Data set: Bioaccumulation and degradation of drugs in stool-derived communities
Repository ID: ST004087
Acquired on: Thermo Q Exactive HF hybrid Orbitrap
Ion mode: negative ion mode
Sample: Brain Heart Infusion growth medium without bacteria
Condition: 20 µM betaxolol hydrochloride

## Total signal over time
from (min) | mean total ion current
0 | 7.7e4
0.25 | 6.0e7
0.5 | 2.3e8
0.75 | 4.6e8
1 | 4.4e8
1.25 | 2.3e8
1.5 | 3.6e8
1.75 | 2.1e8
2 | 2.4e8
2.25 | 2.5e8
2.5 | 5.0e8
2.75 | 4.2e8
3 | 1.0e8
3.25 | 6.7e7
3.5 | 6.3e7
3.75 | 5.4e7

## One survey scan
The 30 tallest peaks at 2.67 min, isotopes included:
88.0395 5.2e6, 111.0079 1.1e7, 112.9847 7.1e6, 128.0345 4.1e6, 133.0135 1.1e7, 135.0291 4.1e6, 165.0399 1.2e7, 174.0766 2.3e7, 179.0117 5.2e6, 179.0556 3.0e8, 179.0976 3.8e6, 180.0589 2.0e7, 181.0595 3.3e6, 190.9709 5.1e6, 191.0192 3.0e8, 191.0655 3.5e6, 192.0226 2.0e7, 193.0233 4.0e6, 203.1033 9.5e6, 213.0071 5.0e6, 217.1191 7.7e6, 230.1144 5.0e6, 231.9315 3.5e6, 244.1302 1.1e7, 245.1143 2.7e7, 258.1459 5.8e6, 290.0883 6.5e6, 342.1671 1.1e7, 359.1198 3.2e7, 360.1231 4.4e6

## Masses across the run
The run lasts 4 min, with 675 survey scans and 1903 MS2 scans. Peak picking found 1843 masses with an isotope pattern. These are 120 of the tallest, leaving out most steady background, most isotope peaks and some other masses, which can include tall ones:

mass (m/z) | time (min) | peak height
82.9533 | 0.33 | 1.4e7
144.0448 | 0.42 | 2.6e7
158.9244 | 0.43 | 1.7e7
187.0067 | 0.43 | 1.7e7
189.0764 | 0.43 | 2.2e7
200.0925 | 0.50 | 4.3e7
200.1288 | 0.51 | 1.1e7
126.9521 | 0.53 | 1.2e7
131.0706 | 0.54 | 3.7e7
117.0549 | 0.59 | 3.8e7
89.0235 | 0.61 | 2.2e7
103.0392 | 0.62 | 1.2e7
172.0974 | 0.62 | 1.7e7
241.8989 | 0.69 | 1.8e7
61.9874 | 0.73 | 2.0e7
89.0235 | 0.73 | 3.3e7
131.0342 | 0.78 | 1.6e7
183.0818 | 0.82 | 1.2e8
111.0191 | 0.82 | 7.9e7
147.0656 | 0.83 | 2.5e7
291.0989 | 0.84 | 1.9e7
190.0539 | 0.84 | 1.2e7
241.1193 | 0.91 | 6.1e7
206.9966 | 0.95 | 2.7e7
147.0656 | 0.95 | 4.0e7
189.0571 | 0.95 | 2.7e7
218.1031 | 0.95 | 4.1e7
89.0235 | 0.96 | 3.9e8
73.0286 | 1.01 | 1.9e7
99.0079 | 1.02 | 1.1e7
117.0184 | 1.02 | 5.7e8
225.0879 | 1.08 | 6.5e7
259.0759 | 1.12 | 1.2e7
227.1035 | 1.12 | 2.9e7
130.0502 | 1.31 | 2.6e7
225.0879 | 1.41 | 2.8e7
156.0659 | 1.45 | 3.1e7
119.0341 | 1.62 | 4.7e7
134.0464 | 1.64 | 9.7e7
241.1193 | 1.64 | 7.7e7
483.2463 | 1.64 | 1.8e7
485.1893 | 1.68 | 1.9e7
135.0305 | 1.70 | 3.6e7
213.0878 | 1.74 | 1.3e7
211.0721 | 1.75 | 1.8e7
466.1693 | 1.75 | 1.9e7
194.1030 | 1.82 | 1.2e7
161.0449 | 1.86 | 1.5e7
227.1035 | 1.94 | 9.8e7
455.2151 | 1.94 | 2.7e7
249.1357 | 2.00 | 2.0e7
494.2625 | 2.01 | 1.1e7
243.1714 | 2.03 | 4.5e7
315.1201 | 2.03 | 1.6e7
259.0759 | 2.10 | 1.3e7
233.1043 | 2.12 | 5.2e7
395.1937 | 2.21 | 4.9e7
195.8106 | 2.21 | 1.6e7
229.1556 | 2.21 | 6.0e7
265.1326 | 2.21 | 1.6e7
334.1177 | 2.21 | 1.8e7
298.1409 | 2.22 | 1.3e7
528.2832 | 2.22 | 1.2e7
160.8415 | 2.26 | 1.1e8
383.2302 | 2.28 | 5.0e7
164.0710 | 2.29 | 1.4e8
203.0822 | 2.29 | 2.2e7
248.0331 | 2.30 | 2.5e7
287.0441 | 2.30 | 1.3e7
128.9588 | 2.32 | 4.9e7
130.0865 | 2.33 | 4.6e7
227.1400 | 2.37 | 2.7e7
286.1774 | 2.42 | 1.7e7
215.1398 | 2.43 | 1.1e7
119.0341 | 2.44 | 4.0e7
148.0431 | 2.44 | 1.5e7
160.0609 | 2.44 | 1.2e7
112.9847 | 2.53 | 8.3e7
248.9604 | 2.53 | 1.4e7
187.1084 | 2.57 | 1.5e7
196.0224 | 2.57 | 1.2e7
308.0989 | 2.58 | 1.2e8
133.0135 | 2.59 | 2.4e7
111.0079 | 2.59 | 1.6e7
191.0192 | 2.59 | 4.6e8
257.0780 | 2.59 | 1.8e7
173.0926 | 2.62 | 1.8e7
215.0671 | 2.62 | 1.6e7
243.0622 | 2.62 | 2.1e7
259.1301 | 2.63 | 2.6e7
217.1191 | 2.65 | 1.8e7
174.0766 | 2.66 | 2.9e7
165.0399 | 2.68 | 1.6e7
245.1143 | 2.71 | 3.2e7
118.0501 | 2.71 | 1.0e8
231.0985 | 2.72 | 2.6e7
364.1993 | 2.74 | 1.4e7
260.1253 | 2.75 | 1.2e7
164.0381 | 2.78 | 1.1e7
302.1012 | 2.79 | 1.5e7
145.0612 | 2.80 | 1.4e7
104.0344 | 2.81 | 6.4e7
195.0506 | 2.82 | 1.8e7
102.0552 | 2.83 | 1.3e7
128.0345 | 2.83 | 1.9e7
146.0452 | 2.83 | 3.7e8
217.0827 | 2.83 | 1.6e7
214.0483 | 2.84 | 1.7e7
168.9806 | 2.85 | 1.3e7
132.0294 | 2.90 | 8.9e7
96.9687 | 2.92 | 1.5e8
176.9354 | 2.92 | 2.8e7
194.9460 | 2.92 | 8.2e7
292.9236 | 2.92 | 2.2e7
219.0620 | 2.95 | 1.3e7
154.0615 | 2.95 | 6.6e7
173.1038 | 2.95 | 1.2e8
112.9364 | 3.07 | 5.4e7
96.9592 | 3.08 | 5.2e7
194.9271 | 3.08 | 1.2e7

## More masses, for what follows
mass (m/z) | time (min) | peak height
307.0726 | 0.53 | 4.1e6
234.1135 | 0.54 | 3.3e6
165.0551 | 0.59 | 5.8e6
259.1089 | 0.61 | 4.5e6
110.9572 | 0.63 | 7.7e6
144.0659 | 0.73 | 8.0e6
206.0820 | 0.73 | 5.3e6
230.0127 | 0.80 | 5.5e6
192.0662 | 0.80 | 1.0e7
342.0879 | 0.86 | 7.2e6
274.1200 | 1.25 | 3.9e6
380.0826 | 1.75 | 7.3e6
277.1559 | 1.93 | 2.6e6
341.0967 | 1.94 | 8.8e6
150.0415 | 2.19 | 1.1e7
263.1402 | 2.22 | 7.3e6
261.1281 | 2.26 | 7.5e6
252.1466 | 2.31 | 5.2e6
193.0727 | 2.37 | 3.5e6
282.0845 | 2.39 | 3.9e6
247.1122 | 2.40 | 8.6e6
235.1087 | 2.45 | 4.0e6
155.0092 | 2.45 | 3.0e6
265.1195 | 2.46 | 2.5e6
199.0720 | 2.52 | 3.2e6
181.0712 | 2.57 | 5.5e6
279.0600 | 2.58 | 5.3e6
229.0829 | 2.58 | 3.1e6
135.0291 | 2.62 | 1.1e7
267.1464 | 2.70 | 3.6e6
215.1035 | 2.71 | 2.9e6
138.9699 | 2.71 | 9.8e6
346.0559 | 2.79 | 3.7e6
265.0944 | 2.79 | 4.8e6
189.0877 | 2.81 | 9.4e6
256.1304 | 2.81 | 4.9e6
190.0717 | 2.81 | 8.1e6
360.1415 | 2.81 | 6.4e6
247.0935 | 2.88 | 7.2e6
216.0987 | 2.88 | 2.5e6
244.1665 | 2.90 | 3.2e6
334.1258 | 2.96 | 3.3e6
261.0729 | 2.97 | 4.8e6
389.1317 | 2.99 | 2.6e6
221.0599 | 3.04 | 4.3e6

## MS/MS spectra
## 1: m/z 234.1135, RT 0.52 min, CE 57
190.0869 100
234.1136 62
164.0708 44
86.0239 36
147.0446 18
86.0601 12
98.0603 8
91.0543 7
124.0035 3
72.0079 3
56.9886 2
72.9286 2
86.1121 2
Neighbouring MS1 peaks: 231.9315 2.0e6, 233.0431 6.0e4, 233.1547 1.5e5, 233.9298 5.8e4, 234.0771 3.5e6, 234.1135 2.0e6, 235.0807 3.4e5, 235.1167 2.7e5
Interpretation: Likely Phe-C4:0, CCCC(=O)NC(Cc1ccccc1)C(=O)O (C13H17NO3, [M-H]-). Confidence 0.75. Likely class: Carboxylic acids and derivatives. The spectrum may be mixed.
Chance of each structure for C13H17NO3 [M-H]-: Phe-C4:0, CCCC(=O)NC(Cc1ccccc1)C(=O)O (0.75) | 2-(2-methylpropanoylamino)-3-phenylpropanoic acid, CC(C)C(=O)NC(Cc1ccccc1)C(=O)O (0.10) | not listed (0.15)
Peaks: 234.1136: C13H16NO3- (precursor) | 190.0869: C11H12NO2- | 164.0708: C9H10NO2- | 147.0446: C9H7O2- | 98.0603: C5H8NO- | 91.0543: C7H7- | 86.0601: C4H8NO- | 86.0239: C3H4NO2-

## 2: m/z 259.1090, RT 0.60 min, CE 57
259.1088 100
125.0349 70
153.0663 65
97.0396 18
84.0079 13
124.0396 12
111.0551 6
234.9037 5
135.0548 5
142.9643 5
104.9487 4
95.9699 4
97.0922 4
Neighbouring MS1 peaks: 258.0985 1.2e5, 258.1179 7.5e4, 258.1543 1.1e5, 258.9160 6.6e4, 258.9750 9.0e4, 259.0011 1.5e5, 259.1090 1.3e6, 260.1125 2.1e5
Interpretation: Putatively cyclo(tyrosyl-prolyl) (C14H16N2O3, [M-H]-): O=C1C(Cc2ccc(O)cc2)N=C(O)C2CCCN12. (Organic acids and derivatives / Carboxylic acids and derivatives).
Peaks: 259.1088: C14H15N2O3- (precursor) | 153.0663: C7H9N2O2- | 135.0548: C7H7N2O- | 125.0349: C5H5N2O2- | 124.0396: C6H6NO2- | 97.0396: C4H5N2O- | 84.0079: C3H2NO2-

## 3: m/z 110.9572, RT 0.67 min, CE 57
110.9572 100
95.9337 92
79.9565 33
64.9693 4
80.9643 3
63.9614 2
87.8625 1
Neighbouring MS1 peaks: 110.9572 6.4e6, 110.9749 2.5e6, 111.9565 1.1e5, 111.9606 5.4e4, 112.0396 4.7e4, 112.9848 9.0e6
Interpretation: Tentatively (sulfanylsulfonyl)methane, CS(=O)(=O)S (CH4O2S2, [M-H]-). Confidence 0.53. Likely class: Sulfonyls.
Chance of each structure for CH4O2S2 [M-H]-: (sulfanylsulfonyl)methane, CS(=O)(=O)S (0.53) | sulfinosulfanylmethane, CSS(=O)O (0.14) | not listed (0.33)
Peaks: 110.9572: CH3O2S2- (precursor) | 64.9693: HO2S-

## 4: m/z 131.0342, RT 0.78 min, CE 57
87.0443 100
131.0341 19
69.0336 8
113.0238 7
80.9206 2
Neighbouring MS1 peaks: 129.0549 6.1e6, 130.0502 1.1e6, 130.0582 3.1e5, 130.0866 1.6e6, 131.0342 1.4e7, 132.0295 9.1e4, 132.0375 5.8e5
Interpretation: Tentatively Glutaric acid, O=C(O)CCCC(=O)O (C5H8O4, [M-H]-). Confidence 0.65.
Chance of each structure for C5H8O4 [M-H]-: Glutaric acid, O=C(O)CCCC(=O)O (0.65) | Methylsuccinic acid, CC(CC(=O)O)C(=O)O (0.04) | 2-hydroxy-2-methyl-3-oxobutanoic acid, CC(=O)C(C)(O)C(=O)O (0.03) | not listed (0.28)
Peaks: 131.0341: C5H7O4- (precursor) | 113.0238: C5H5O3- | 87.0443: C4H7O2- | 69.0336: C4H5O-

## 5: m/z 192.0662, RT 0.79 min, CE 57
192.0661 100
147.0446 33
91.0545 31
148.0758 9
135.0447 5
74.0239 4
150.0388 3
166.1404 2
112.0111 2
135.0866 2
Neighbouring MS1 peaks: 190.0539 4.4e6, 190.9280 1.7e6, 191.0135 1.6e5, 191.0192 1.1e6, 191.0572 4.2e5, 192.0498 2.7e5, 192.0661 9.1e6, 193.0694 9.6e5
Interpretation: Likely N-Formyl-phenylalanine, O=CNC(Cc1ccccc1)C(=O)O (C10H11NO3, [M-H]-). Confidence 0.79. Likely class: Carboxylic acids and derivatives.
Chance of each structure for C10H11NO3 [M-H]-: N-Formyl-phenylalanine, O=CNC(Cc1ccccc1)C(=O)O (0.79) | not listed (0.21)
Peaks: 192.0661: C10H10NO3- (precursor) | 148.0758: C9H10NO- | 147.0446: C9H7O2- | 135.0447: C8H7O2- | 91.0545: C7H7- | 74.0239: C2H4NO2- glycinate

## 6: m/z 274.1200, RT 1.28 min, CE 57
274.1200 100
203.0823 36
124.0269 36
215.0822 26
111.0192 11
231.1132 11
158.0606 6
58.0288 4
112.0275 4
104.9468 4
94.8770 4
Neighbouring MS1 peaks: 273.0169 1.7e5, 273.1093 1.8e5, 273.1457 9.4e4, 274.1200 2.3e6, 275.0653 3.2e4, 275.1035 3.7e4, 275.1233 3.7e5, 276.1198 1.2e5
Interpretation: Likely Cyclo(S-Phe-S-Gln), NC(=O)CCC1NC(=O)C(Cc2ccccc2)NC1=O or a close isomer (C14H17N3O3, [M-H]-). Confidence 0.71. Likely class: Carboxylic acids and derivatives.
Peaks: 274.1200: C14H16N3O3- (precursor) | 231.1132: C13H15N2O2- | 215.0822: C12H11N2O2- | 203.0823: C11H11N2O2- | 158.0606: C10H8NO- | 111.0192: C4H3N2O2- | 58.0288: C2H4NO-

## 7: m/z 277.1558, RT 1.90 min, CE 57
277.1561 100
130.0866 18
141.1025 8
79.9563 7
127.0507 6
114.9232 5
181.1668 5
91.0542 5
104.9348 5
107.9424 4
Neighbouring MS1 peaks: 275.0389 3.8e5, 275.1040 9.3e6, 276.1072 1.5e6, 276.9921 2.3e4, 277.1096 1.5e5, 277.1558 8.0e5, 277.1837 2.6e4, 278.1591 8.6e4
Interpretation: [M-H]- of C15H22N2O3; a weak lead is H-Phe-Leu-OH, CC(C)CC(NC(=O)C(N)Cc1ccccc1)C(=O)O or something close to it. Confidence 0.56. Likely class: Carboxylic acids and derivatives.
Chance of each structure for C15H22N2O3 [M-H]-: H-Phe-Leu-OH, CC(C)CC(NC(=O)C(N)Cc1ccccc1)C(=O)O (0.14) | Phenylalanylisoleucine, CCC(C)C(NC(=O)C(N)Cc1ccccc1)C(=O)O (0.13) | not listed (0.73)
Peaks: 277.1561: C15H21N2O3- (precursor) | 141.1025: C7H13N2O- | 130.0866: C6H12NO2- | 127.0507: C5H7N2O2- | 91.0542: C7H7-

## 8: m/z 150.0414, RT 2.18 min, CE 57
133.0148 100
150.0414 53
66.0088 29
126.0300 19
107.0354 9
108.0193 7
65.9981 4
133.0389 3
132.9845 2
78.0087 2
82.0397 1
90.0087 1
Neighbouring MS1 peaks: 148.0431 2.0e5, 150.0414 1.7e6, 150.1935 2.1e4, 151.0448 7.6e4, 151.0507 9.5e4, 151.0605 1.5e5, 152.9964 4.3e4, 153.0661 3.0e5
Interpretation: [M-H]- of guanine (C5H5N5O); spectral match. c1nc2c(O)nc(=N)[nH]c2[nH]1. Compound class: Imidazopyrimidines.
Peaks: 150.0414: C5H4N5O- (precursor) | 108.0193: C4H2N3O- | 107.0354: C4H3N4- | 90.0087: C4N3- | 82.0397: C3H4N3- | 78.0087: C3N3-

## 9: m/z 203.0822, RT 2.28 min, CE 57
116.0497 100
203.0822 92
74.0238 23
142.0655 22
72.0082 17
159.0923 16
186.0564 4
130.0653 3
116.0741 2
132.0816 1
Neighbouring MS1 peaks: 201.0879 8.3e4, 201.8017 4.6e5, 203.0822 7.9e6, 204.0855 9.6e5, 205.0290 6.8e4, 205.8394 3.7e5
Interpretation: Putatively Tryptophan (C11H12N2O2, [M-H]-): NC(Cc1c[nH]c2ccccc12)C(=O)O No standard was run, so an isomer is possible. Class: Indoles and derivatives.
Peaks: 203.0822: C11H11N2O2- (precursor) | 186.0564: C11H8NO2- | 159.0923: C10H11N2- | 142.0655: C10H8N- | 132.0816: C9H10N- | 130.0653: C9H8N- | 116.0497: C8H6N- | 74.0238: C2H4NO2- glycinate | 72.0082: C2H2NO2-

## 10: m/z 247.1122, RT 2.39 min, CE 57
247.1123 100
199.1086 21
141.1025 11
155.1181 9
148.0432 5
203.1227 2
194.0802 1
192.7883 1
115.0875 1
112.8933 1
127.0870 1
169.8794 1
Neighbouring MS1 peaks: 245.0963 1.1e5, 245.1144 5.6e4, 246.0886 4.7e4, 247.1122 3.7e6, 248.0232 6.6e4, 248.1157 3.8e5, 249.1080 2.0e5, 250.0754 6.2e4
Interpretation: Likely CSCCC(NC(=O)C(N)C(C)C)C(=O)O or a close isomer (C10H20N2O3S, [M-H]-). Confidence 0.84. Likely class: Carboxylic acids and derivatives.
Peaks: 247.1123: C10H19N2O3S- (precursor) | 203.1227: C9H19N2OS- | 199.1086: C9H15N2O3- | 155.1181: C8H15N2O- | 148.0432: C5H10NO2S- | 141.1025: C7H13N2O- | 127.0870: C6H11N2O- | 115.0875: C5H11N2O-

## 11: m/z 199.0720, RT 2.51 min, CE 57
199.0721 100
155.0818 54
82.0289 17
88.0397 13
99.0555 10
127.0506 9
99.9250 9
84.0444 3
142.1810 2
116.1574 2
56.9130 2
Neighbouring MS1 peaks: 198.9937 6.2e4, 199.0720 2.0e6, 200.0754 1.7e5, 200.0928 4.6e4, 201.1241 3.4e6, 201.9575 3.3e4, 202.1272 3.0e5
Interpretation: Likely 2-[[(2S)-5-oxopyrrolidine-2-carbonyl]amino]propanoic acid, CC(NC(=O)C1CCC(=O)N1)C(=O)O or a close isomer (C8H12N2O4, [M-H]-). Confidence 0.73.
Peaks: 199.0721: C8H11N2O4- (precursor) | 155.0818: C7H11N2O2- | 127.0506: C5H7N2O2- | 99.0555: C4H7N2O- | 88.0397: C3H6NO2- | 84.0444: C4H6NO- | 82.0289: C4H4NO-

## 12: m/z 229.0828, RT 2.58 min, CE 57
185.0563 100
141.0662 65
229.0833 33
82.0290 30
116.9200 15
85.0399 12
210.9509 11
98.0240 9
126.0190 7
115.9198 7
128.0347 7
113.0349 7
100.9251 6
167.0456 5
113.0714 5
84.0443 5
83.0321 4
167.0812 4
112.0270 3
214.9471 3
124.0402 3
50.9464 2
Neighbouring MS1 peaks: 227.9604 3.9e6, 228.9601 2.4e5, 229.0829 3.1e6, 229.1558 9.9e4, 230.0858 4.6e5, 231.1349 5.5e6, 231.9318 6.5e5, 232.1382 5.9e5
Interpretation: Likely CC(O)C(NC(=O)C1CCC(=O)N1)C(=O)O or a close isomer (C9H14N2O5, [M-H]-). Confidence 0.71. Likely class: Carboxylic acids and derivatives.
Peaks: 229.0833: C9H13N2O5- (precursor) | 185.0563: C7H9N2O4- | 167.0456: C7H7N2O3- | 141.0662: C6H9N2O2- | 128.0347: C5H6NO3- | 126.0190: C5H4NO3- | 113.0714: C5H9N2O- | 113.0349: C4H5N2O2- | 98.0240: C4H4NO2- | 85.0399: C3H5N2O- | 84.0443: C4H6NO- | 82.0290: C4H4NO-

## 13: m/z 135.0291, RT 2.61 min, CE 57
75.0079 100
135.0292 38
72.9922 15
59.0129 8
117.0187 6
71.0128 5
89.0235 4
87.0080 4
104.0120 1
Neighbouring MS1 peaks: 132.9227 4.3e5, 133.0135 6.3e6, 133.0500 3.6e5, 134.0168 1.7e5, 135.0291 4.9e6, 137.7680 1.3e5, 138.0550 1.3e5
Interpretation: [M-H]-, C4H8O5, O=C(O)C(O)C(O)CO, Threonic acid [level 2] Stereochemistry is not determined.
Peaks: 135.0292: C4H7O5- (precursor) | 117.0187: C4H5O4- | 89.0235: C3H5O3- | 87.0080: C3H3O3- | 75.0079: C2H3O3- | 72.9922: C2HO3- | 71.0128: C3H3O2- | 59.0129: C2H3O2- acetate or sugar cross-ring ion

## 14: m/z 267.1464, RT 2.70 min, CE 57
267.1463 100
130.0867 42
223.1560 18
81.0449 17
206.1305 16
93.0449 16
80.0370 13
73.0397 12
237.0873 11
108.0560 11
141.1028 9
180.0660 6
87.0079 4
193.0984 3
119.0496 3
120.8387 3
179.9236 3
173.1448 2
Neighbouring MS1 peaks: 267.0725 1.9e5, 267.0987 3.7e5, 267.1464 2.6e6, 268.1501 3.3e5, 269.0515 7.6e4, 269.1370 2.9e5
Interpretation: [M-H]- of C12H20N4O3; a weak lead is Histidinyl-Leucine, CC(C)CC(NC(=O)C(N)Cc1c[nH]cn1)C(=O)O or something close to it. Confidence 0.58. Likely class: Carboxylic acids and derivatives.
Chance of each structure for C12H20N4O3 [M-H]-: Histidinyl-Leucine, CC(C)CC(NC(=O)C(N)Cc1c[nH]cn1)C(=O)O (0.26) | Histidinyl-Isoleucine, CCC(C)C(NC(=O)C(N)Cc1c[nH]cn1)C(=O)O (0.16) | not listed (0.58)
Peaks: 267.1463: C12H19N4O3- (precursor) | 223.1560: C11H19N4O- | 193.0984: C10H13N2O2- | 180.0660: C9H10NO3- | 141.1028: C7H13N2O- | 130.0867: C6H12NO2- | 119.0496: C8H7O- | 108.0560: C5H6N3- | 93.0449: C5H5N2- | 87.0079: C3H3O3- | 81.0449: C4H5N2- | 73.0397: C2H5N2O-

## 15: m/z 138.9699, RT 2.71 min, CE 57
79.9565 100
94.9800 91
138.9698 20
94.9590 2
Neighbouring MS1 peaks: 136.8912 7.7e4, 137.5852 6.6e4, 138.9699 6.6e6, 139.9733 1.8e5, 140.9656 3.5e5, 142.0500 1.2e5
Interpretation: Likely Sulfoacetic acid, O=C(O)CS(=O)(=O)O (C2H4O5S, [M-H]-). Confidence 0.80. Likely class: Organic sulfonic acids and derivatives.
Chance of each structure for C2H4O5S [M-H]-: Sulfoacetic acid, O=C(O)CS(=O)(=O)O (0.80) | not listed (0.20)
Peaks: 138.9698: C2H3O5S- (precursor) | 94.9800: CH3O3S-

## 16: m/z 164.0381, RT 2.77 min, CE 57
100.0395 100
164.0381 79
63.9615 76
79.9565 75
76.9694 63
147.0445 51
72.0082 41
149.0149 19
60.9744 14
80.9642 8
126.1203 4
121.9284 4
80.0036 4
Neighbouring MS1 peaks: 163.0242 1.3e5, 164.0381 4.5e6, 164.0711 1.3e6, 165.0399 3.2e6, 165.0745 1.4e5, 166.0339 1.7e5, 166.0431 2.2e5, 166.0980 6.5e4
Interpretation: Putatively Methionine sulfoxide (C5H11NO3S, [M-H]-): CS(=O)CCC(N)C(=O)O Isomers are not excluded.
Peaks: 164.0381: C5H10NO3S- (precursor) | 100.0395: C4H6NO2- | 80.9642: HO3S- | 76.9694: CHO2S- | 72.0082: C2H2NO2- | 60.9744: CHOS-

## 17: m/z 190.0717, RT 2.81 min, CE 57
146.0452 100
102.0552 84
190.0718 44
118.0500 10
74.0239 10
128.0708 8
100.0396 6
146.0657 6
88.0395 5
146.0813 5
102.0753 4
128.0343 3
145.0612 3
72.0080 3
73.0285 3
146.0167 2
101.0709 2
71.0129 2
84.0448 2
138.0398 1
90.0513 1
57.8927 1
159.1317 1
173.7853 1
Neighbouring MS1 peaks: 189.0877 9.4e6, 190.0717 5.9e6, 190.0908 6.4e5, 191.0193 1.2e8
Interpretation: Tentatively N-lactoylthreonine, CC(O)C(=O)NC(C(=O)O)C(C)O (C7H13NO5, [M-H]-). Confidence 0.64. Likely class: Carboxylic acids and derivatives.
Chance of each structure for C7H13NO5 [M-H]-: N-lactoylthreonine, CC(O)C(=O)NC(C(=O)O)C(C)O (0.64) | not listed (0.36)
Peaks: 190.0718: C7H12NO5- (precursor) | 146.0813: C6H12NO3- | 146.0452: C5H8NO4- | 128.0708: C6H10NO2- | 118.0500: C4H8NO3- | 102.0552: C4H8NO2- | 100.0396: C4H6NO2- | 88.0395: C3H6NO2- | 74.0239: C2H4NO2-

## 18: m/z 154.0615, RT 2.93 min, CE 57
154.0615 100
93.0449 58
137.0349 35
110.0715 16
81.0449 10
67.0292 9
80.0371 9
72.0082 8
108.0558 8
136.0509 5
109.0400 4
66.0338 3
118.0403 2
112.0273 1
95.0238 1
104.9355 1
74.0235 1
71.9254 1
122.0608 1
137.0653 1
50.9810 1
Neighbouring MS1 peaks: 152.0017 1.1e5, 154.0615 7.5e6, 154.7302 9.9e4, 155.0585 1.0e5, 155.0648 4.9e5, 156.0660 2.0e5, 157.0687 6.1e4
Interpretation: C6H9N3O2, seen as [M-H]-. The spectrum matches histidine, NC(Cc1cnc[nH]1)C(=O)O (MSI level 2).
Peaks: 154.0615: C6H8N3O2- (precursor) | 137.0349: C6H5N2O2- | 136.0509: C6H6N3O- | 118.0403: C6H4N3- | 110.0715: C5H8N3- | 109.0400: C5H5N2O- | 108.0558: C5H6N3- | 93.0449: C5H5N2- | 81.0449: C4H5N2- | 74.0235: C2H4NO2- glycinate | 72.0082: C2H2NO2- | 67.0292: C3H3N2- | 66.0338: C4H4N-

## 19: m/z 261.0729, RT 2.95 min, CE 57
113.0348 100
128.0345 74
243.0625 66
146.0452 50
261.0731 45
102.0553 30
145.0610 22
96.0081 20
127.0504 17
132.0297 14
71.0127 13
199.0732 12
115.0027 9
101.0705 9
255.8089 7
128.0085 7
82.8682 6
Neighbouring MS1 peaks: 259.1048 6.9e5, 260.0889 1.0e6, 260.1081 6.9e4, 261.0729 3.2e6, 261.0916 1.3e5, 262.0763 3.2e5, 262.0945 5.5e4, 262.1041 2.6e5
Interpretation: Level 3: C9H14N2O7 | [M-H]- | Asp-Glu or isomer | NC(CC(=O)O)C(=O)NC(CCC(=O)O)C(=O)O. Class: Organic acids and derivatives / Carboxylic acids and derivatives.
Peaks: 261.0731: C9H13N2O7- (precursor) | 243.0625: C9H11N2O6- | 146.0452: C5H8NO4- | 128.0345: C5H6NO3- | 113.0348: C4H5N2O2- | 102.0553: C4H8NO2- | 96.0081: C4H2NO2-

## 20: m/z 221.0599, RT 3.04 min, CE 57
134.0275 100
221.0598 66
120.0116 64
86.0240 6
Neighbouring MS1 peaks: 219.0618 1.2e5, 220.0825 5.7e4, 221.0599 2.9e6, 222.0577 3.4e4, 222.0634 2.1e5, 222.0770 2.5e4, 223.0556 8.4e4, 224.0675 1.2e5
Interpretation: [M-H]- of C7H14N2O4S: Cystathionine, NC(CCSCC(N)C(=O)O)C(=O)O. Confidence 0.96. Likely class: Carboxylic acids and derivatives.
Chance of each structure for C7H14N2O4S [M-H]-: Cystathionine, NC(CCSCC(N)C(=O)O)C(=O)O (0.96) | not listed (0.04)
Peaks: 221.0598: C7H13N2O4S- (precursor) | 134.0275: C4H8NO2S- | 120.0116: C3H6NO2S- | 86.0240: C3H4NO2-

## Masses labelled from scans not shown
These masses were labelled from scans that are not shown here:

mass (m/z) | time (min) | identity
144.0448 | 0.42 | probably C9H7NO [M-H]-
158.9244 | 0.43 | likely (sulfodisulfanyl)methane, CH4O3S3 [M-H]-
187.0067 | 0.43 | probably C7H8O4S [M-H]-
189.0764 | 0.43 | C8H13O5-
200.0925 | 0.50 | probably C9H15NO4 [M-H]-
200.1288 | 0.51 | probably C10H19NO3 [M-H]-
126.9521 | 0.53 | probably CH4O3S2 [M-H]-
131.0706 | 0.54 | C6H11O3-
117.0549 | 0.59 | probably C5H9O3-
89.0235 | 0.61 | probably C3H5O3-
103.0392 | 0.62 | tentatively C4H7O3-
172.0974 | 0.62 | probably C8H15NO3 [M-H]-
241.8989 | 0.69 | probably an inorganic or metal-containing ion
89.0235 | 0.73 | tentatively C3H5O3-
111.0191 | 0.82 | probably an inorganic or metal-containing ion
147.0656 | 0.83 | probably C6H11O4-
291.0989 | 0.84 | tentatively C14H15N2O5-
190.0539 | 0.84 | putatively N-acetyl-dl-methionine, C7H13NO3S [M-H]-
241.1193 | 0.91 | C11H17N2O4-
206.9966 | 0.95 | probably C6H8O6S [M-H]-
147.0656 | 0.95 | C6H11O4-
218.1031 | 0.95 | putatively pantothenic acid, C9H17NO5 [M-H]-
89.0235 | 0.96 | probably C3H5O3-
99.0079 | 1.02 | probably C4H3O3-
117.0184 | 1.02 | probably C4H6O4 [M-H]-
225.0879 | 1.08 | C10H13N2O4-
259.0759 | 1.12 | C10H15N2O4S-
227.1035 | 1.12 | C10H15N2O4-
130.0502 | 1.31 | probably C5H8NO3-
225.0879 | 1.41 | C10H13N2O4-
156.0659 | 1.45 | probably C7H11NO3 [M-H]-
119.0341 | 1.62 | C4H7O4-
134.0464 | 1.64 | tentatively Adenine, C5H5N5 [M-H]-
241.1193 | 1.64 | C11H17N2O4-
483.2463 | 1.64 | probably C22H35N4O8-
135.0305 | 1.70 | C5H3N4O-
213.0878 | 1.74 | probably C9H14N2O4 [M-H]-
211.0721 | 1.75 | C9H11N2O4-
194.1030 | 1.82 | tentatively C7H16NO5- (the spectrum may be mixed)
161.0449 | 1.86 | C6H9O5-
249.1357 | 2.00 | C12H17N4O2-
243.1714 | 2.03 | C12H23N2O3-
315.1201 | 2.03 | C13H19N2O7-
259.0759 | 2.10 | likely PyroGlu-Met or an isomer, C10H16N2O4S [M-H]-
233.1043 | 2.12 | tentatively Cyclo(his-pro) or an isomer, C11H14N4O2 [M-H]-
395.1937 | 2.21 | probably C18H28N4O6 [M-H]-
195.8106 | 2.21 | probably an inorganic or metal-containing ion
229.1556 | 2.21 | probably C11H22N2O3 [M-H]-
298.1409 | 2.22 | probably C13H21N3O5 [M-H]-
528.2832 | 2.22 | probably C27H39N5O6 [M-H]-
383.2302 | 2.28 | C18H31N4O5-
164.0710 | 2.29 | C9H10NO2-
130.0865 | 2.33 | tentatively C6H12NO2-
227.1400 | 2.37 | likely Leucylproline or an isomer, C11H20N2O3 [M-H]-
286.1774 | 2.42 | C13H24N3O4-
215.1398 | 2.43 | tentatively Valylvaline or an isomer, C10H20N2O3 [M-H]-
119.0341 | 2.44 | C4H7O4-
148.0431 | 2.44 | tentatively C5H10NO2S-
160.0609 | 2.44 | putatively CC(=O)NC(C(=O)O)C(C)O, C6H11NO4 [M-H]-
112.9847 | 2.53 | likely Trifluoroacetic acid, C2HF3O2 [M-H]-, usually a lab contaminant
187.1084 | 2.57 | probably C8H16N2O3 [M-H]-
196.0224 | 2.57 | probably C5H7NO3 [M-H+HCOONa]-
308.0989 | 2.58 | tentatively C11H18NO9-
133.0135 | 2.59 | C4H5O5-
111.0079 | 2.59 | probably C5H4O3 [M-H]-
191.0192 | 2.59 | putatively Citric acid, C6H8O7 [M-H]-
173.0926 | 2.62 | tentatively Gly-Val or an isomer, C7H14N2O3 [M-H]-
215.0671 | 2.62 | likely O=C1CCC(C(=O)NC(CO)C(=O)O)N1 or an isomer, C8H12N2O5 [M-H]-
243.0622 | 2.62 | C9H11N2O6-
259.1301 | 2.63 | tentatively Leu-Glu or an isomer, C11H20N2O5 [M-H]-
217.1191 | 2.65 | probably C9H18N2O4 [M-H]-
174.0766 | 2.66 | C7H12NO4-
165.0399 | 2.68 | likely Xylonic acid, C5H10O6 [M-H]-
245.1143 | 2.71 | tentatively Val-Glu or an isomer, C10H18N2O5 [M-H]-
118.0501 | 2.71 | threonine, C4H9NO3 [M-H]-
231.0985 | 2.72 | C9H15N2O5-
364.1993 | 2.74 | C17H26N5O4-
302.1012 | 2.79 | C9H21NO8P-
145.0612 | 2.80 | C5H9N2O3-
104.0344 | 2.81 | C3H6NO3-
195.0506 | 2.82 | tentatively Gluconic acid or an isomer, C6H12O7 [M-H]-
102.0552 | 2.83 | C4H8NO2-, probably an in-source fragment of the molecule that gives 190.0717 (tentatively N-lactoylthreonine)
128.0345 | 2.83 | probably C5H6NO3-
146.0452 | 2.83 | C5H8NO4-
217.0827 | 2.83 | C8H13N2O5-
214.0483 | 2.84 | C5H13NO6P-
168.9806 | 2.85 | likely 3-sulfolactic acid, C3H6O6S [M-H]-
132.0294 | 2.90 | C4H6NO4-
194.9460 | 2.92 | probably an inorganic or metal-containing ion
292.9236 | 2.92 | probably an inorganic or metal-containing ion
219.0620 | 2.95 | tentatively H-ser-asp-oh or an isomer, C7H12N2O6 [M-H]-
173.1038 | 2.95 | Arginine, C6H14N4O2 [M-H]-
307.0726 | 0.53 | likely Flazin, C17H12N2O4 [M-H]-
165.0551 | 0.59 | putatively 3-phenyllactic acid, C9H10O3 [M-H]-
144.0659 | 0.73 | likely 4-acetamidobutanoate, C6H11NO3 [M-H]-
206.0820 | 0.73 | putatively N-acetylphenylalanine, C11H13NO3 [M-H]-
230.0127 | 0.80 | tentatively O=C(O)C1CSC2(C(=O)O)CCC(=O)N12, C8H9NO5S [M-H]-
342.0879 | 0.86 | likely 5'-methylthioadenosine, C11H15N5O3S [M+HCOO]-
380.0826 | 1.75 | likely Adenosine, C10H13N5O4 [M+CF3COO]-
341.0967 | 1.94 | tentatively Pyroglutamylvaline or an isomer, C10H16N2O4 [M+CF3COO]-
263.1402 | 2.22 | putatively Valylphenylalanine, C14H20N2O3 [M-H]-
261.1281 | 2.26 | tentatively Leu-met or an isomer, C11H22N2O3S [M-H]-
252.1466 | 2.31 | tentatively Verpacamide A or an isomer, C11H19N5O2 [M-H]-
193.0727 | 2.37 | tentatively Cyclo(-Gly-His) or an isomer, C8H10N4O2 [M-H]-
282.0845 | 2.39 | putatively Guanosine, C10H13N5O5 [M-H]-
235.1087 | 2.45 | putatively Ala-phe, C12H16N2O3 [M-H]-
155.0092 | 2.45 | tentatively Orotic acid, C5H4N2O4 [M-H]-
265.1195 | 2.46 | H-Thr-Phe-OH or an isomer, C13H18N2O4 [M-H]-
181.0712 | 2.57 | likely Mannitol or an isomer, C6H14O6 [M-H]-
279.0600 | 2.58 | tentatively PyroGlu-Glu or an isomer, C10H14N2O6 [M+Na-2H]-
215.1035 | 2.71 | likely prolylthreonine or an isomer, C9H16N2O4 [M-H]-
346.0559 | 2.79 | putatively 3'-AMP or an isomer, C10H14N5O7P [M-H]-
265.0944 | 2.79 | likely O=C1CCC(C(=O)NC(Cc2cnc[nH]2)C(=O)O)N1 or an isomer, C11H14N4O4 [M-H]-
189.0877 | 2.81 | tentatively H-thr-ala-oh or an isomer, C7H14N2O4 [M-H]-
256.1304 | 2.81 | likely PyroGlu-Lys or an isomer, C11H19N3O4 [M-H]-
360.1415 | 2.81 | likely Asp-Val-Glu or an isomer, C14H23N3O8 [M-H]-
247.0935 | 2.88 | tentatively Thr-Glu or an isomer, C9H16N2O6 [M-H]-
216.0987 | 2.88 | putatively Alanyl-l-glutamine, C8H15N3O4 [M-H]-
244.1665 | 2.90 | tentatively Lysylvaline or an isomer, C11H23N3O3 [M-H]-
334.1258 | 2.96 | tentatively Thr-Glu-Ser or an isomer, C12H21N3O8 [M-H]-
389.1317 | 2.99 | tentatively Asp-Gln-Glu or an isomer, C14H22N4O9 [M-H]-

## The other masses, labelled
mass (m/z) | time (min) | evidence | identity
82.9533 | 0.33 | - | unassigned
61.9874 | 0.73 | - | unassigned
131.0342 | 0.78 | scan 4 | tentatively Glutaric acid, C5H8O4 [M-H]-
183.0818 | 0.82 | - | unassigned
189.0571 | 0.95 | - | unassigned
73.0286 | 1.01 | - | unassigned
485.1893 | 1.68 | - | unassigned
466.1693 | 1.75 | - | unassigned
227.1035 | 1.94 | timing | probably [M-H]- of the molecule that gives 341.0967 (tentatively Pyroglutamylvaline or an isomer)
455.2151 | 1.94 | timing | probably [2M-H]- of the molecule that gives 341.0967 (tentatively Pyroglutamylvaline or an isomer)
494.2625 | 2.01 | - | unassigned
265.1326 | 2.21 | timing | probably [M+Cl]- of the molecule that gives 229.1556 (C11H22N2O3)
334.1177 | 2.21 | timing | probably [M+Cl]- of the molecule that gives 298.1409 (C13H21N3O5)
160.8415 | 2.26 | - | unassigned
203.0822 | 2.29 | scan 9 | putatively Tryptophan, C11H12N2O2 [M-H]-
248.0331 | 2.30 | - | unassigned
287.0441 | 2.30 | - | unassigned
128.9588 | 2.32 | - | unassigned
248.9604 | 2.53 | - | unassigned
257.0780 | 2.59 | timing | probably [M-H]- of the molecule that gives 279.0600 (tentatively PyroGlu-Glu or an isomer)
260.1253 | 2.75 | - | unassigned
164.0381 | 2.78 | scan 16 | putatively Methionine sulfoxide, C5H11NO3S [M-H]-
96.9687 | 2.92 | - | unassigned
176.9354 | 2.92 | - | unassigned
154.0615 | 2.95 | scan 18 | putatively histidine, C6H9N3O2 [M-H]-
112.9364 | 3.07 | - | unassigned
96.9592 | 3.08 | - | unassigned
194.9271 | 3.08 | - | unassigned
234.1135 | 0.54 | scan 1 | likely Phe-C4:0, C13H17NO3 [M-H]- (the spectrum may be mixed)
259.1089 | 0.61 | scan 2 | putatively cyclo(tyrosyl-prolyl), C14H16N2O3 [M-H]-
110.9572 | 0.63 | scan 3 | tentatively (sulfanylsulfonyl)methane, CH4O2S2 [M-H]-
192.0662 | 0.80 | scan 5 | likely N-Formyl-phenylalanine, C10H11NO3 [M-H]-
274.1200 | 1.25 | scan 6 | likely Cyclo(S-Phe-S-Gln) or an isomer, C14H17N3O3 [M-H]-
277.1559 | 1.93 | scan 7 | tentatively H-Phe-Leu-OH or an isomer, C15H22N2O3 [M-H]-
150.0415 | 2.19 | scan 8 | putatively guanine, C5H5N5O [M-H]-
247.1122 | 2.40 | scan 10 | likely CSCCC(NC(=O)C(N)C(C)C)C(=O)O or an isomer, C10H20N2O3S [M-H]-
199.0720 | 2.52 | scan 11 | likely 2-[[(2S)-5-oxopyrrolidine-2-carbonyl]amino]propanoic acid or an isomer, C8H12N2O4 [M-H]-
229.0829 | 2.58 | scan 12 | likely CC(O)C(NC(=O)C1CCC(=O)N1)C(=O)O or an isomer, C9H14N2O5 [M-H]-
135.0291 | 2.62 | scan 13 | putatively Threonic acid, C4H8O5 [M-H]-
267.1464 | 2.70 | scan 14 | tentatively Histidinyl-Leucine or an isomer, C12H20N4O3 [M-H]-
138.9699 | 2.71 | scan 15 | likely Sulfoacetic acid, C2H4O5S [M-H]-
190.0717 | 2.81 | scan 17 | tentatively N-lactoylthreonine, C7H13NO5 [M-H]-
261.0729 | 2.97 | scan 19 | tentatively Asp-Glu or an isomer, C9H14N2O7 [M-H]-
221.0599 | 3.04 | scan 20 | Cystathionine, C7H14N2O4S [M-H]-

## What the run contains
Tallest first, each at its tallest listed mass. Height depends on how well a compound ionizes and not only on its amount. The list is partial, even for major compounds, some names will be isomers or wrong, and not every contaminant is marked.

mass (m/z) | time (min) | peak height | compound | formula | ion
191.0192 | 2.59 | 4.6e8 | putatively Citric acid | C6H8O7 | [M-H]-
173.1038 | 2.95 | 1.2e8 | Arginine | C6H14N4O2 | [M-H]-
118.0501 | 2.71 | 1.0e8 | threonine | C4H9NO3 | [M-H]-
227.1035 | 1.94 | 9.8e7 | tentatively Pyroglutamylvaline or an isomer | C10H16N2O4 | probably [M-H]-
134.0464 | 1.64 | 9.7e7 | tentatively Adenine | C5H5N5 | [M-H]-
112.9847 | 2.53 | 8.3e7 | likely Trifluoroacetic acid, usually a lab contaminant | C2HF3O2 | [M-H]-
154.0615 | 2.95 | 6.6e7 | putatively histidine | C6H9N3O2 | [M-H]-
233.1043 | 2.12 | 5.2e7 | tentatively Cyclo(his-pro) or an isomer | C11H14N4O2 | [M-H]-
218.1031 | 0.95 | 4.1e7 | putatively pantothenic acid | C9H17NO5 | [M-H]-
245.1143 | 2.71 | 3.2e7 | tentatively Val-Glu or an isomer | C10H18N2O5 | [M-H]-
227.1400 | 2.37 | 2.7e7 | likely Leucylproline or an isomer | C11H20N2O3 | [M-H]-
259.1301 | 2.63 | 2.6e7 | tentatively Leu-Glu or an isomer | C11H20N2O5 | [M-H]-
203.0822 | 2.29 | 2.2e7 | putatively Tryptophan | C11H12N2O2 | [M-H]-
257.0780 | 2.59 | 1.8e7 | tentatively PyroGlu-Glu or an isomer | C10H14N2O6 | probably [M-H]-
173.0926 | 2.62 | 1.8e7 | tentatively Gly-Val or an isomer | C7H14N2O3 | [M-H]-
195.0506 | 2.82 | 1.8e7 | tentatively Gluconic acid or an isomer | C6H12O7 | [M-H]-
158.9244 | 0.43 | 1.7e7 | likely (sulfodisulfanyl)methane | CH4O3S3 | [M-H]-
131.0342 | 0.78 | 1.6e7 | tentatively Glutaric acid | C5H8O4 | [M-H]-
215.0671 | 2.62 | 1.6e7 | likely O=C1CCC(C(=O)NC(CO)C(=O)O)N1 or an isomer | C8H12N2O5 | [M-H]-
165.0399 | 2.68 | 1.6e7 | likely Xylonic acid | C5H10O6 | [M-H]-
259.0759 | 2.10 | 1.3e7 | likely PyroGlu-Met or an isomer | C10H16N2O4S | [M-H]-
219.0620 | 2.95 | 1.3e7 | tentatively H-ser-asp-oh or an isomer | C7H12N2O6 | [M-H]-
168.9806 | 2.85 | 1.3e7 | likely 3-sulfolactic acid | C3H6O6S | [M-H]-
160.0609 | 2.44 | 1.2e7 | putatively CC(=O)NC(C(=O)O)C(C)O | C6H11NO4 | [M-H]-
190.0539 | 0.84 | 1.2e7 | putatively N-acetyl-dl-methionine | C7H13NO3S | [M-H]-
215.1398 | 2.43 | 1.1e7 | tentatively Valylvaline or an isomer | C10H20N2O3 | [M-H]-
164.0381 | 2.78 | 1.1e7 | putatively Methionine sulfoxide | C5H11NO3S | [M-H]-
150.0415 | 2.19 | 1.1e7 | putatively guanine | C5H5N5O | [M-H]-
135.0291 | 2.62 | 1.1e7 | putatively Threonic acid | C4H8O5 | [M-H]-
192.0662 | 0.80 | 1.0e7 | likely N-Formyl-phenylalanine | C10H11NO3 | [M-H]-
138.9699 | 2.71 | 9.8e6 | likely Sulfoacetic acid | C2H4O5S | [M-H]-
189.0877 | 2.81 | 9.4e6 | tentatively H-thr-ala-oh or an isomer | C7H14N2O4 | [M-H]-
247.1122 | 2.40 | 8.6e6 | likely CSCCC(NC(=O)C(N)C(C)C)C(=O)O or an isomer | C10H20N2O3S | [M-H]-
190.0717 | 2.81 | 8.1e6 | tentatively N-lactoylthreonine | C7H13NO5 | [M-H]-
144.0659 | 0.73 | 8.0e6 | likely 4-acetamidobutanoate | C6H11NO3 | [M-H]-
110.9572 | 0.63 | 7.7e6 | tentatively (sulfanylsulfonyl)methane | CH4O2S2 | [M-H]-
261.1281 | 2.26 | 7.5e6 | tentatively Leu-met or an isomer | C11H22N2O3S | [M-H]-
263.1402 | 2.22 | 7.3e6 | putatively Valylphenylalanine | C14H20N2O3 | [M-H]-
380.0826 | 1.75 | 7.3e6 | likely Adenosine | C10H13N5O4 | [M+CF3COO]-
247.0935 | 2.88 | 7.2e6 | tentatively Thr-Glu or an isomer | C9H16N2O6 | [M-H]-
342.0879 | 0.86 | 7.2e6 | likely 5'-methylthioadenosine | C11H15N5O3S | [M+HCOO]-
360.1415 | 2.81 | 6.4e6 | likely Asp-Val-Glu or an isomer | C14H23N3O8 | [M-H]-
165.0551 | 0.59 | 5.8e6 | putatively 3-phenyllactic acid | C9H10O3 | [M-H]-
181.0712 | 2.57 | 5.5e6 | likely Mannitol or an isomer | C6H14O6 | [M-H]-
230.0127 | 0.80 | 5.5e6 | tentatively O=C(O)C1CSC2(C(=O)O)CCC(=O)N12 | C8H9NO5S | [M-H]-
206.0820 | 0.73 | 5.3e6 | putatively N-acetylphenylalanine | C11H13NO3 | [M-H]-
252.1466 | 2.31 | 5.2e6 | tentatively Verpacamide A or an isomer | C11H19N5O2 | [M-H]-
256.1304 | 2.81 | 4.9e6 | likely PyroGlu-Lys or an isomer | C11H19N3O4 | [M-H]-
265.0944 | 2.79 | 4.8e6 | likely O=C1CCC(C(=O)NC(Cc2cnc[nH]2)C(=O)O)N1 or an isomer | C11H14N4O4 | [M-H]-
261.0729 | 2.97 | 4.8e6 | tentatively Asp-Glu or an isomer | C9H14N2O7 | [M-H]-
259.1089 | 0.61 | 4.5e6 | putatively cyclo(tyrosyl-prolyl) | C14H16N2O3 | [M-H]-
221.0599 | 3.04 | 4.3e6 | Cystathionine | C7H14N2O4S | [M-H]-
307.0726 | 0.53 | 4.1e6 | likely Flazin | C17H12N2O4 | [M-H]-
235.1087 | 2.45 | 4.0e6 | putatively Ala-phe | C12H16N2O3 | [M-H]-
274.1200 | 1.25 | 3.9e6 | likely Cyclo(S-Phe-S-Gln) or an isomer | C14H17N3O3 | [M-H]-
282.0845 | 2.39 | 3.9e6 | putatively Guanosine | C10H13N5O5 | [M-H]-
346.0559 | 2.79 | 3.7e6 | putatively 3'-AMP or an isomer | C10H14N5O7P | [M-H]-
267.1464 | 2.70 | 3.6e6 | tentatively Histidinyl-Leucine or an isomer | C12H20N4O3 | [M-H]-
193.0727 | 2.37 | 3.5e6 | tentatively Cyclo(-Gly-His) or an isomer | C8H10N4O2 | [M-H]-
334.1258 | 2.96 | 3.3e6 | tentatively Thr-Glu-Ser or an isomer | C12H21N3O8 | [M-H]-
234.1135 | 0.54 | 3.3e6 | likely Phe-C4:0 (the spectrum may be mixed) | C13H17NO3 | [M-H]-
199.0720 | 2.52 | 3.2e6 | likely 2-[[(2S)-5-oxopyrrolidine-2-carbonyl]amino]propanoic acid or an isomer | C8H12N2O4 | [M-H]-
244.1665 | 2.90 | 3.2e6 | tentatively Lysylvaline or an isomer | C11H23N3O3 | [M-H]-
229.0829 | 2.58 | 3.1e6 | likely CC(O)C(NC(=O)C1CCC(=O)N1)C(=O)O or an isomer | C9H14N2O5 | [M-H]-
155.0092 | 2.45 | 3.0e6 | tentatively Orotic acid | C5H4N2O4 | [M-H]-
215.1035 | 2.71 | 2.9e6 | likely prolylthreonine or an isomer | C9H16N2O4 | [M-H]-
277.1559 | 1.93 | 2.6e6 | tentatively H-Phe-Leu-OH or an isomer | C15H22N2O3 | [M-H]-
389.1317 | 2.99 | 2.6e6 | tentatively Asp-Gln-Glu or an isomer | C14H22N4O9 | [M-H]-
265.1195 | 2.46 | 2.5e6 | H-Thr-Phe-OH or an isomer | C13H18N2O4 | [M-H]-
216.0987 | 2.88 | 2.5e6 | putatively Alanyl-l-glutamine | C8H15N3O4 | [M-H]-